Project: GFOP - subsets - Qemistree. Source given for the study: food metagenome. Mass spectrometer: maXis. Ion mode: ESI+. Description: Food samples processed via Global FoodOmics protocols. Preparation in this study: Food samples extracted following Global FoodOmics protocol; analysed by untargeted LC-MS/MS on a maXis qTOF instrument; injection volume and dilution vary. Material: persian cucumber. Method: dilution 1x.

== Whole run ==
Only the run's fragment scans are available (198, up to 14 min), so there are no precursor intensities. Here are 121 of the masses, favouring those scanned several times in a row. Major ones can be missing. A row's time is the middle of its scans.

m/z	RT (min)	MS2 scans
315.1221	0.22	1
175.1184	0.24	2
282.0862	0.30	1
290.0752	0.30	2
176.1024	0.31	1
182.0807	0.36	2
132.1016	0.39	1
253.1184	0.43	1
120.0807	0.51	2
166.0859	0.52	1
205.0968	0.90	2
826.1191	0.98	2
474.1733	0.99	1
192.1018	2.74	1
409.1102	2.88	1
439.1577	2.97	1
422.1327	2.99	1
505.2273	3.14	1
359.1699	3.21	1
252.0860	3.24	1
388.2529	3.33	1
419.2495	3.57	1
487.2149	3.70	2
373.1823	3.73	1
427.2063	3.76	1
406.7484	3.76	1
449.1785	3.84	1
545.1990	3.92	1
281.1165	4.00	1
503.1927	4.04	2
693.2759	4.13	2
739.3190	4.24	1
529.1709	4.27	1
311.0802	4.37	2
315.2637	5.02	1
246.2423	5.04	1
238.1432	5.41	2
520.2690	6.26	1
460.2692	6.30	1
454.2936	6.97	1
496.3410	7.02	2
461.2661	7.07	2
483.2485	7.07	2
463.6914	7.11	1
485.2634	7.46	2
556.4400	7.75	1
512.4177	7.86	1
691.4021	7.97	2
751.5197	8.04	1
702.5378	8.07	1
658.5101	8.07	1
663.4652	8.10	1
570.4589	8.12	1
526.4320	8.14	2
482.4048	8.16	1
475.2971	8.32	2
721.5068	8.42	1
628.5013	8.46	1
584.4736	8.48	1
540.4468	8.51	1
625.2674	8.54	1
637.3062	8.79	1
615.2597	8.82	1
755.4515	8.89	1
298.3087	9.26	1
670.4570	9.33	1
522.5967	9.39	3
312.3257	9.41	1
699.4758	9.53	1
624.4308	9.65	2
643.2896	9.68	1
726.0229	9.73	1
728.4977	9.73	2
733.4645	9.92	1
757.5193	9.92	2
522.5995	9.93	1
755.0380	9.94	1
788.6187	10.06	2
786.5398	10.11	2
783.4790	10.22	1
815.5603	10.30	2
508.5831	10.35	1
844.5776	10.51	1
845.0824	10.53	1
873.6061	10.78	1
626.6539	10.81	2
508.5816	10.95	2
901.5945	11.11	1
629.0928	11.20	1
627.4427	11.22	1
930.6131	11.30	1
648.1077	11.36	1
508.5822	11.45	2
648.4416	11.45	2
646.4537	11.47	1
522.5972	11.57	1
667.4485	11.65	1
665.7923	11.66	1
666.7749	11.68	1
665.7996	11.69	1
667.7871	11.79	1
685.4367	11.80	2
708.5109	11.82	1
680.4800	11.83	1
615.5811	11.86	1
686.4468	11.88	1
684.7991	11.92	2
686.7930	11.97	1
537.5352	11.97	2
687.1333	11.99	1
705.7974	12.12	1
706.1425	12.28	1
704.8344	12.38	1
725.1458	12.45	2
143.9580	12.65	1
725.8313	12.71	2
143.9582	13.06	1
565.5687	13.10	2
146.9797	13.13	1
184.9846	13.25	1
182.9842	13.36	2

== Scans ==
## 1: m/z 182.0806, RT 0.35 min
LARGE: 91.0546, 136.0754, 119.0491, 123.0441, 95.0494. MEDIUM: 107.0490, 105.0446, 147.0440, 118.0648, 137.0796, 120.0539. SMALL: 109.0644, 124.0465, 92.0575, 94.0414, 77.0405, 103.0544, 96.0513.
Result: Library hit: Tyrosine; C9H11NO3; [M+H]+; NC(Cc1ccc(O)cc1)C(=O)O. Isomers are not excluded.
Assigned peaks:
- 147.0440: C9H7O2+ loss of H2O + NH3
- 136.0754: C8H10NO+ tyrosine immonium
- 123.0441: C7H7O2+ loss of C2H5NO
- 119.0491: C8H7O+ loss of CH5NO2
- 118.0648: C8H8N+ loss of CH2O2 + H2O
- 109.0644: C7H9O+ loss of C2H3NO2
- 107.0490: C7H7O+ hydroxybenzyl
- 103.0544: C8H7+ loss of CH5NO3
- 95.0494: C6H7O+ loss of C3H5NO2
- 91.0546: C7H7+ benzyl/tropylium

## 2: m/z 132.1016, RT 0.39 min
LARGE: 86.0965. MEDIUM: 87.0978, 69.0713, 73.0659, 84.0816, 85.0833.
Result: Tentatively Leucine, CC(C)CC(N)C(=O)O or a related isomer (C6H13NO2, [M+H]+).
Assigned peaks:
- 86.0965: C5H12N+ loss of CH2O2
- 84.0816: C5H10N+ loss of CH4O2

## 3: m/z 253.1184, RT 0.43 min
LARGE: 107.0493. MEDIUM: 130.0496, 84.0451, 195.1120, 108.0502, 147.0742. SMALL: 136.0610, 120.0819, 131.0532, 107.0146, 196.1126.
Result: Tentatively NC(CCC(=O)NCc1ccccc1O)C(=O)O or a related isomer (C12H16N2O4, [M+H]+). Likely class: Carboxylic acids and derivatives.
Assigned peaks:
- 195.1120: C10H15N2O2+ loss of C2H2O2
- 130.0496: C5H8NO3+
- 107.0493: C7H7O+
- 84.0451: C4H6NO+

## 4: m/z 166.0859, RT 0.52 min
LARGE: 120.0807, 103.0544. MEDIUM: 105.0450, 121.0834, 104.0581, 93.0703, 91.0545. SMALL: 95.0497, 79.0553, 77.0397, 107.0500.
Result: [M+H]+ of Phenylalanine (C9H11NO2); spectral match. NC(Cc1ccccc1)C(=O)O.
Assigned peaks:
- 120.0807: C8H10N+ phenylalanine immonium
- 103.0544: C8H7+ loss of CH5NO2
- 95.0497: C6H7O+ loss of C3H5NO
- 93.0703: C7H9+ loss of C2H3NO2
- 91.0545: C7H7+ benzyl/tropylium

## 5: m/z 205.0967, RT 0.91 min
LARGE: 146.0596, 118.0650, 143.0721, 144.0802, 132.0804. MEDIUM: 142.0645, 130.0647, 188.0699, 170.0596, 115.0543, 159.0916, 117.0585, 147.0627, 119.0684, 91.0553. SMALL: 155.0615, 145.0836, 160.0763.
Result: Level 2: Tryptophan | C11H12N2O2 | [M+H]+ | NC(Cc1c[nH]c2ccccc12)C(=O)O.
Assigned peaks:
- 188.0699: C11H10NO2+ loss of NH3
- 170.0596: C11H8NO+ loss of H2O + NH3
- 159.0916: C10H11N2+ tryptophan immonium
- 146.0596: C9H8NO+ loss of C2H5NO
- 144.0802: C10H10N+ loss of CH3NO2
- 143.0721: C10H9N+•
- 142.0645: C10H8N+ loss of CH5NO2
- 132.0804: C9H10N+ loss of C2H3NO2
- 130.0647: C9H8N+ indolylmethyl (quinolinium)
- 118.0650: C8H8N+ loss of C3H5NO2
- 115.0543: C9H7+ loss of C2H6N2O2

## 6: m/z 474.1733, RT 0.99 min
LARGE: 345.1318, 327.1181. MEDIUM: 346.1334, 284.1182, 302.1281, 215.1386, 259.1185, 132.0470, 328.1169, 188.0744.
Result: Likely Folinic acid, Nc1nc(=O)c2c([nH]1)NCC(CNc1ccc(C(=O)NC(CCC(=O)O)C(=O)O)cc1)N2C=O (C20H23N7O7, [M+H]+).
Structure candidates for C20H23N7O7 [M+H]+, most likely first:
- Folinic acid, Nc1nc(=O)c2c([nH]1)NCC(CNc1ccc(C(=O)NC(CCC(=O)O)C(=O)O)cc1)N2C=O, p=0.74
- CN1C(=O)c2nc(N)nc(=O)n2CC1CNc1ccc(C(=O)NC(CCC(=O)O)C(=O)O)cc1, p=0.05
- 10-Formyltetrahydrofolate, Nc1nc2c(c(=O)[nH]1)NC(CN(C=O)c1ccc(C(=O)NC(CCC(=O)O)C(=O)O)cc1)CN2, p=0.03
- something else, p=0.18
Assigned peaks:
- 215.1386: C10H19N2O3+

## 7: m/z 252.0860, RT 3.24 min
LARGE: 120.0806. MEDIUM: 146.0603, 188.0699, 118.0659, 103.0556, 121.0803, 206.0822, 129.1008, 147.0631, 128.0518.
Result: [M+H]+ of C12H13NO5; best candidate, uncertain: n-carboxyacetyl-d-phenylalanine, O=C(O)CC(=O)NC(Cc1ccccc1)C(=O)O.
Structure candidates for C12H13NO5 [M+H]+, most likely first:
- n-carboxyacetyl-d-phenylalanine, O=C(O)CC(=O)NC(Cc1ccccc1)C(=O)O, p=0.52
- something else, p=0.48
Assigned peaks:
- 188.0699: C11H10NO2+ loss of CH2O2 + H2O
- 146.0603: C9H8NO+
- 120.0806: C8H10N+
- 118.0659: C8H8N+

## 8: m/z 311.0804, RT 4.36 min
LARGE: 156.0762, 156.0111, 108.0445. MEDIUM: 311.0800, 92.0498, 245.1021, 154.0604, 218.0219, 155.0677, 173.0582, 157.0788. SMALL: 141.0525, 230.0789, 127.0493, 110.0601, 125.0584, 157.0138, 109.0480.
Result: Likely Sulfadimethoxine, COc1cc(NS(=O)(=O)c2ccc(N)cc2)nc(OC)n1 (C12H14N4O4S, [M+H]+).
Structure candidates for C12H14N4O4S [M+H]+, most likely first:
- Sulfadimethoxine, COc1cc(NS(=O)(=O)c2ccc(N)cc2)nc(OC)n1, p=0.79
- sulphamoprine, COc1cc(OC)nc(NS(=O)(=O)c2ccc(N)cc2)n1, p=0.09
- Sulfadoxine, COc1ncnc(NS(=O)(=O)c2ccc(N)cc2)c1OC, p=0.05
- something else, p=0.07
Assigned peaks:
- 311.0800: C12H15N4O4S+ (precursor)
- 245.1021: C12H13N4O2+ loss of H2O2S
- 218.0219: C6H8N3O4S+ loss of C6H7N
- 156.0762: C6H10N3O2+
- 156.0111: C6H6NO2S+
- 154.0604: C6H8N3O2+
- 108.0445: C6H6NO+
- 92.0498: C6H6N+

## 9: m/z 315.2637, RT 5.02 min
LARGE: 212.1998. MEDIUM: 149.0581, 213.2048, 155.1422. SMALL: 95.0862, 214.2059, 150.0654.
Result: [M+H]+ of C17H34N2O3; best candidate, uncertain: 2-[3-(decanoylamino)propyl-dimethylazaniumyl]acetate, CCCCCCCCCC(=O)NCCC[N+](C)(C)CC(=O)[O-].
Structure candidates for C17H34N2O3 [M+H]+, most likely first:
- 2-[3-(decanoylamino)propyl-dimethylazaniumyl]acetate, CCCCCCCCCC(=O)NCCC[N+](C)(C)CC(=O)[O-], p=0.52
- something else, p=0.48
Assigned peaks:
- 212.1998: C13H26NO+
- 155.1422: C10H19O+
- 95.0862: C7H11+

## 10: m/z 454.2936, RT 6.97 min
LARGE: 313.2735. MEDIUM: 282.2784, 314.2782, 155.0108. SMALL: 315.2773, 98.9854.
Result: LPE 16:0, C21H44NO7P, [M+H]+; lysophosphatidylethanolamine by its class-specific fragments. Branching and the place of the chain on the backbone are not determined.
Assigned peaks:
- 313.2735: C19H37O3+
- 282.2784: C18H36NO+
- 155.0108: C3H8O5P+

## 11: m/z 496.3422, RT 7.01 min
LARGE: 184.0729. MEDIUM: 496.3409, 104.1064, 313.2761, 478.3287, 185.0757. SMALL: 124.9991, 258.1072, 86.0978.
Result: Level 3: LPC 16:0 | C24H50NO7P | [M+H]+. Branching and the place of the chain on the backbone are not determined.
Assigned peaks:
- 496.3409: C24H51NO7P+ (precursor)
- 478.3287: C24H49NO6P+ loss of H2O
- 184.0729: C5H15NO4P+
- 104.1064: C5H14NO+

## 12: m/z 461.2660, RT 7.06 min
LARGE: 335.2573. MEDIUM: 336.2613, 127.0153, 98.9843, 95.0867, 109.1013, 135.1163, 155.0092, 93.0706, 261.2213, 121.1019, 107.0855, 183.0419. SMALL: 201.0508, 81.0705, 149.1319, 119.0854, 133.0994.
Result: C23H42O7P+; most likely C23H41O7P as [M+H]+. No structure assigned.
Structure candidates for C23H41O7P [M+H]+, most likely first:
- CCC=CCC=CCC=CCCCCCCCC(=O)OCC(O)COP(=O)(O)OCC, p=0.44
- CCC=CCC=CCC=CCCCCCCCC(=O)OC(CO)COP(=O)(O)OCC (in silico), p=0.04
- something else, p=0.52
Assigned peaks:
- 335.2573: C21H35O3+
- 261.2213: C18H29O+
- 201.0508: C5H14O6P+
- 183.0419: C5H12O5P+
- 155.0092: C3H8O5P+
- 149.1319: C11H17+
- 135.1163: C10H15+
- 127.0153: C2H8O4P+
- 121.1019: C9H13+
- 119.0854: C9H11+
- 109.1013: C8H13+
- 107.0855: C8H11+
- 98.9843: H4O4P+
- 93.0706: C7H9+
- 81.0705: C6H9+

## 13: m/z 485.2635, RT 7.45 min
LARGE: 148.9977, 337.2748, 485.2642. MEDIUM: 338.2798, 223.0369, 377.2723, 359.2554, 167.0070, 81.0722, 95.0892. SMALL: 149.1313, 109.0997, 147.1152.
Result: Tentatively CCCCCC=CCC=CCCCCCCCC(=O)OCC(O)COP(=O)(O)OCC or a related isomer (C23H43O7P, [M+Na]+).
Structure candidates for C23H43O7P [M+Na]+, most likely first:
- CCCCCC=CCC=CCCCCCCCC(=O)OCC(O)COP(=O)(O)OCC, p=0.35
- CCCCCC=CCC=CCCCCCCCC(=O)OCC(O)COP(=O)(OC)OC (in silico), p=0.07
- something else, p=0.58
Assigned peaks:
- 485.2642: C23H43NaO7P+ (precursor)
- 359.2554: C21H36NaO3+
- 337.2748: C21H37O3+
- 167.0070: C2H9NaO5P+
- 149.1313: C11H17+
- 148.9977: C2H7NaO4P+

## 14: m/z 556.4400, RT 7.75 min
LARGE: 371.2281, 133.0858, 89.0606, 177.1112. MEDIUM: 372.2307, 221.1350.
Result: Likely Octaethylene glycol monododecyl ether, CCCCCCCCCCCCOCCOCCOCCOCCOCCOCCOCCOCCO or a close isomer (C28H58O9, [M+NH4]+).
Assigned peaks:
- 371.2281: C16H35O9+
- 177.1112: C8H17O4+
- 133.0858: C6H13O3+

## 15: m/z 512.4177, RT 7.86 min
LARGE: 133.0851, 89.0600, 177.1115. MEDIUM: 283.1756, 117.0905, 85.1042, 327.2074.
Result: Tentatively Dodecylheptaglycol, CCCCCCCCCCCCOCCOCCOCCOCCOCCOCCOCCO or a related isomer (C26H54O8, [M+NH4]+).
Assigned peaks:
- 283.1756: C12H27O7+
- 177.1115: C8H17O4+
- 133.0851: C6H13O3+
- 117.0905: C6H13O2+
- 89.0600: C4H9O2+

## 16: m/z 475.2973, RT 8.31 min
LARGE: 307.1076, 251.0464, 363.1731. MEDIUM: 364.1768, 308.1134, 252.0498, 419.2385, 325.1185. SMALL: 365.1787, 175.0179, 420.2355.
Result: C28H44O4P+; most likely C28H43O4P as [M+H]+. No structure assigned.
Assigned peaks:
- 363.1731: C20H28O4P+
- 307.1076: C16H20O4P+
- 251.0464: C12H12O4P+

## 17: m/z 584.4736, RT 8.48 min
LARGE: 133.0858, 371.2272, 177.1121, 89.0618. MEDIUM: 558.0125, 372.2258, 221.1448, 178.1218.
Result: Tentatively CCCCCCCCCCCCCCOCCOCCOCCOCCOCCOCCOCCOCCO or a related isomer (C30H62O9, [M+NH4]+).
Assigned peaks:
- 371.2272: C16H35O9+
- 178.1218: C11H16NO+
- 177.1121: C8H17O4+
- 133.0858: C6H13O3+

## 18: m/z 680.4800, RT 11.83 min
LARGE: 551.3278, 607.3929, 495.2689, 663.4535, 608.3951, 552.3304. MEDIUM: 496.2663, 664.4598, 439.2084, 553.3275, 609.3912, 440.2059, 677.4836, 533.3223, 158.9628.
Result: Likely Tris(2,4-di-tert-butylphenyl)phosphate, CC(C)(C)c1ccc(OP(=O)(Oc2ccc(C(C)(C)C)cc2C(C)(C)C)Oc2ccc(C(C)(C)C)cc2C(C)(C)C)c(C(C)(C)C)c1 (C42H63O4P, [M+NH4]+).
Structure candidates for C42H63O4P [M+NH4]+, most likely first:
- Tris(2,4-di-tert-butylphenyl)phosphate, CC(C)(C)c1ccc(OP(=O)(Oc2ccc(C(C)(C)C)cc2C(C)(C)C)Oc2ccc(C(C)(C)C)cc2C(C)(C)C)c(C(C)(C)C)c1, p=0.80
- something else, p=0.20
Assigned peaks:
- 663.4535: C42H64O4P+ loss of NH3
- 609.3912: C37H56NO4P+•
- 607.3929: C38H56O4P+ loss of C4H11N
- 553.3275: C33H48NO4P+•
- 551.3278: C34H48O4P+

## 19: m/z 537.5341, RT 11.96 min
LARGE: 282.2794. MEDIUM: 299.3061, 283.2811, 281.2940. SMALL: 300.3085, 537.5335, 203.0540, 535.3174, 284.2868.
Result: Tentatively N-[2-(hexadecanoylamino)ethyl]hexadecanamide, CCCCCCCCCCCCCCCC(=O)NCCNC(=O)CCCCCCCCCCCCCCC or a related isomer (C34H68N2O2, [M+H]+).
Assigned peaks:
- 537.5335: C34H69N2O2+ (precursor)
- 299.3061: C18H39N2O+
- 282.2794: C18H36NO+
- 281.2940: C18H37N2+

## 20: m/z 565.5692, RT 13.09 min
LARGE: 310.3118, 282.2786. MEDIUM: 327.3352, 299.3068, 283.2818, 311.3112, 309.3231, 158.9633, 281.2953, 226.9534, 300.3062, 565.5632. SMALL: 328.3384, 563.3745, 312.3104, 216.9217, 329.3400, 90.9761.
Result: Tentatively N-[2-(hexadecanoylamino)ethyl]octadecanamide, CCCCCCCCCCCCCCCCCC(=O)NCCNC(=O)CCCCCCCCCCCCCCC or a related isomer (C36H72N2O2, [M+H]+).
Assigned peaks:
- 565.5632: C36H73N2O2+ (precursor)
- 327.3352: C20H43N2O+
- 310.3118: C20H40NO+
- 299.3068: C18H39N2O+
- 282.2786: C18H36NO+
- 281.2953: C18H37N2+

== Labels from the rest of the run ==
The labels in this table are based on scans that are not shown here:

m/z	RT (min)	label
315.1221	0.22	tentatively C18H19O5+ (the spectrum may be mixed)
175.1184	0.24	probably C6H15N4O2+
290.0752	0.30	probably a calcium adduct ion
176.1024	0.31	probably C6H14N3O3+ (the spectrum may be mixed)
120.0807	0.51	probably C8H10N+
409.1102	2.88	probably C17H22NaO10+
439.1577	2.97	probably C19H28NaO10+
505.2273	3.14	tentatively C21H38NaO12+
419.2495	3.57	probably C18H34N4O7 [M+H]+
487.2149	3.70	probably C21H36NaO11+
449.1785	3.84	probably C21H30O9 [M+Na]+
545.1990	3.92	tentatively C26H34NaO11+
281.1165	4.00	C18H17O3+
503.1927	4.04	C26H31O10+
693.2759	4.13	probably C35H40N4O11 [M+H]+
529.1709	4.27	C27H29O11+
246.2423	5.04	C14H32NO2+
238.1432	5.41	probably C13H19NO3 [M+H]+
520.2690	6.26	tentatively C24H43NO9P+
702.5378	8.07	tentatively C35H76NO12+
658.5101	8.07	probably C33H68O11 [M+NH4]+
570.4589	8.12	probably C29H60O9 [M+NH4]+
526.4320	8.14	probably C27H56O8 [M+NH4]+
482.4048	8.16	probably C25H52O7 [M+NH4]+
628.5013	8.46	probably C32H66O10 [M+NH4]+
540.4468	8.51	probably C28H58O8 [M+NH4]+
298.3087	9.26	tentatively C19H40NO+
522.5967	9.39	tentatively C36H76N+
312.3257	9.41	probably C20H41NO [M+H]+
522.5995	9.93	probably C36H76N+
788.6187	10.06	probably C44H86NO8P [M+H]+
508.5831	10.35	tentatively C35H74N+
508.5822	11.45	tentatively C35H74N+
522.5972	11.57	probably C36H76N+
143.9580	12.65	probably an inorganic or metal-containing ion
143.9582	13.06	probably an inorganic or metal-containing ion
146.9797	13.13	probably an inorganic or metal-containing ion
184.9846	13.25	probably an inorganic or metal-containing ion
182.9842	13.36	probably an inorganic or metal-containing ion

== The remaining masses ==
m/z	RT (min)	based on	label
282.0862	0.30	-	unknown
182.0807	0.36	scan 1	putatively Tyrosine, C9H11NO3 [M+H]+
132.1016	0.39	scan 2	tentatively Leucine or an isomer, C6H13NO2 [M+H]+
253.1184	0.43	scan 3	tentatively NC(CCC(=O)NCc1ccccc1O)C(=O)O or an isomer, C12H16N2O4 [M+H]+
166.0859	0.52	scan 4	putatively Phenylalanine, C9H11NO2 [M+H]+
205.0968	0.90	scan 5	putatively Tryptophan, C11H12N2O2 [M+H]+
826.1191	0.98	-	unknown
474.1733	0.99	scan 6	likely Folinic acid, C20H23N7O7 [M+H]+
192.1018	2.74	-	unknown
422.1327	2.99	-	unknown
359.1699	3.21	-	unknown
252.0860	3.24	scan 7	tentatively n-carboxyacetyl-d-phenylalanine, C12H13NO5 [M+H]+
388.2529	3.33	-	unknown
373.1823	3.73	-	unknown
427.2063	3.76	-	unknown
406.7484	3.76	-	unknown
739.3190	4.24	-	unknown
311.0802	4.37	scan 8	likely Sulfadimethoxine, C12H14N4O4S [M+H]+, often an added standard
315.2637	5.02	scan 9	tentatively 2-[3-(decanoylamino)propyl-dimethylazaniumyl]acetate, C17H34N2O3 [M+H]+, usually a lab contaminant
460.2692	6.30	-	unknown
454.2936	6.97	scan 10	LPE 16:0, C21H44NO7P [M+H]+
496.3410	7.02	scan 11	LPC 16:0, C24H50NO7P [M+H]+
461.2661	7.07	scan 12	probably C23H41O7P [M+H]+
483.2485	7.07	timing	probably [M+Na]+ of the molecule that gives 461.2661 (C23H41O7P)
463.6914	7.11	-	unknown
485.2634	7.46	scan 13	tentatively CCCCCC=CCC=CCCCCCCCC(=O)OCC(O)COP(=O)(O)OCC or an isomer, C23H43O7P [M+Na]+
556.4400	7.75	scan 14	likely Octaethylene glycol monododecyl ether or an isomer, C28H58O9 [M+NH4]+, usually a lab contaminant
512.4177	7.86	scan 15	tentatively Dodecylheptaglycol or an isomer, C26H54O8 [M+NH4]+, usually a lab contaminant
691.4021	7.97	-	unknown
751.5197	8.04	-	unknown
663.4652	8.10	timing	probably [M+Na]+ of the molecule that gives 658.5101 (C33H68O11)
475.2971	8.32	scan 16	probably C28H43O4P [M+H]+
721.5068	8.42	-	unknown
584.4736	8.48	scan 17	tentatively CCCCCCCCCCCCCCOCCOCCOCCOCCOCCOCCOCCOCCO or an isomer, C30H62O9 [M+NH4]+, usually a lab contaminant
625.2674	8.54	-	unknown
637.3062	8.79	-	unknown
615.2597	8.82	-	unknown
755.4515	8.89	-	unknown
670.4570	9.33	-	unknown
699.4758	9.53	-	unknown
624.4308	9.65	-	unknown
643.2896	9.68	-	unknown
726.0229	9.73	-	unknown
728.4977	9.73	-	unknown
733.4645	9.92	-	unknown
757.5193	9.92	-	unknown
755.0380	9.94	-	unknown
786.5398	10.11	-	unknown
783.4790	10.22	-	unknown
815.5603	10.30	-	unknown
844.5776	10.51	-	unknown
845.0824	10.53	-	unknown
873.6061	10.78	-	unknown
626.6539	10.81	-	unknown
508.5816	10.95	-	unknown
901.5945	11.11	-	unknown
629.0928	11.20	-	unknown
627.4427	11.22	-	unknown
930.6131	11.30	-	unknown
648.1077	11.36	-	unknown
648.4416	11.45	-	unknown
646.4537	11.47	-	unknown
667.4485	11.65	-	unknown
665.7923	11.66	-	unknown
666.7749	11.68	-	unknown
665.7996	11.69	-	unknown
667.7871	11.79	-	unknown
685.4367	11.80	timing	probably [M+Na]+ of the molecule that gives 680.4800 (likely Tris(2,4-di-tert-butylphenyl)phosphate), usually a lab contaminant
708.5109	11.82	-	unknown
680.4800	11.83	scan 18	likely Tris(2,4-di-tert-butylphenyl)phosphate, C42H63O4P [M+NH4]+, usually a lab contaminant
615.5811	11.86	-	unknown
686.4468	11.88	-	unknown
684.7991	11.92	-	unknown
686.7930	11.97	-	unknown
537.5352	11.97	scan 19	tentatively N-[2-(hexadecanoylamino)ethyl]hexadecanamide or an isomer, C34H68N2O2 [M+H]+, usually a lab contaminant
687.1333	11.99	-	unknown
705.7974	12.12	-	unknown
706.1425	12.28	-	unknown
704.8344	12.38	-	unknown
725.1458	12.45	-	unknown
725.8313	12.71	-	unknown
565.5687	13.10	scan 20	tentatively N-[2-(hexadecanoylamino)ethyl]octadecanamide or an isomer, C36H72N2O2 [M+H]+, usually a lab contaminant

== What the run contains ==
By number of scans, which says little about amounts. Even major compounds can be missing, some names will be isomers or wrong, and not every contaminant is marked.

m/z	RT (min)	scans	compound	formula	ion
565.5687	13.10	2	tentatively N-[2-(hexadecanoylamino)ethyl]octadecanamide or an isomer, usually a lab contaminant	C36H72N2O2	[M+H]+
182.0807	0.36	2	putatively Tyrosine	C9H11NO3	[M+H]+
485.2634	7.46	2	tentatively CCCCCC=CCC=CCCCCCCCC(=O)OCC(O)COP(=O)(O)OCC or an isomer	C23H43O7P	[M+Na]+
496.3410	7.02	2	LPC 16:0	C24H50NO7P	[M+H]+
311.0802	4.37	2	likely Sulfadimethoxine, often an added standard	C12H14N4O4S	[M+H]+
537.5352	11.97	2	tentatively N-[2-(hexadecanoylamino)ethyl]hexadecanamide or an isomer, usually a lab contaminant	C34H68N2O2	[M+H]+
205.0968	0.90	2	putatively Tryptophan	C11H12N2O2	[M+H]+
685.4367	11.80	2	likely Tris(2,4-di-tert-butylphenyl)phosphate, usually a lab contaminant	C42H63O4P	probably [M+Na]+
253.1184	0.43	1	tentatively NC(CCC(=O)NCc1ccccc1O)C(=O)O or an isomer	C12H16N2O4	[M+H]+
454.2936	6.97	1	LPE 16:0	C21H44NO7P	[M+H]+
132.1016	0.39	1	tentatively Leucine or an isomer	C6H13NO2	[M+H]+
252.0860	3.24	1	tentatively n-carboxyacetyl-d-phenylalanine	C12H13NO5	[M+H]+
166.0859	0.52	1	putatively Phenylalanine	C9H11NO2	[M+H]+
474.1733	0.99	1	likely Folinic acid	C20H23N7O7	[M+H]+
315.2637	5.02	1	tentatively 2-[3-(decanoylamino)propyl-dimethylazaniumyl]acetate, usually a lab contaminant	C17H34N2O3	[M+H]+
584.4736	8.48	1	tentatively CCCCCCCCCCCCCCOCCOCCOCCOCCOCCOCCOCCOCCO or an isomer, usually a lab contaminant	C30H62O9	[M+NH4]+
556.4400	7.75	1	likely Octaethylene glycol monododecyl ether or an isomer, usually a lab contaminant	C28H58O9	[M+NH4]+
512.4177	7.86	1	tentatively Dodecylheptaglycol or an isomer, usually a lab contaminant	C26H54O8	[M+NH4]+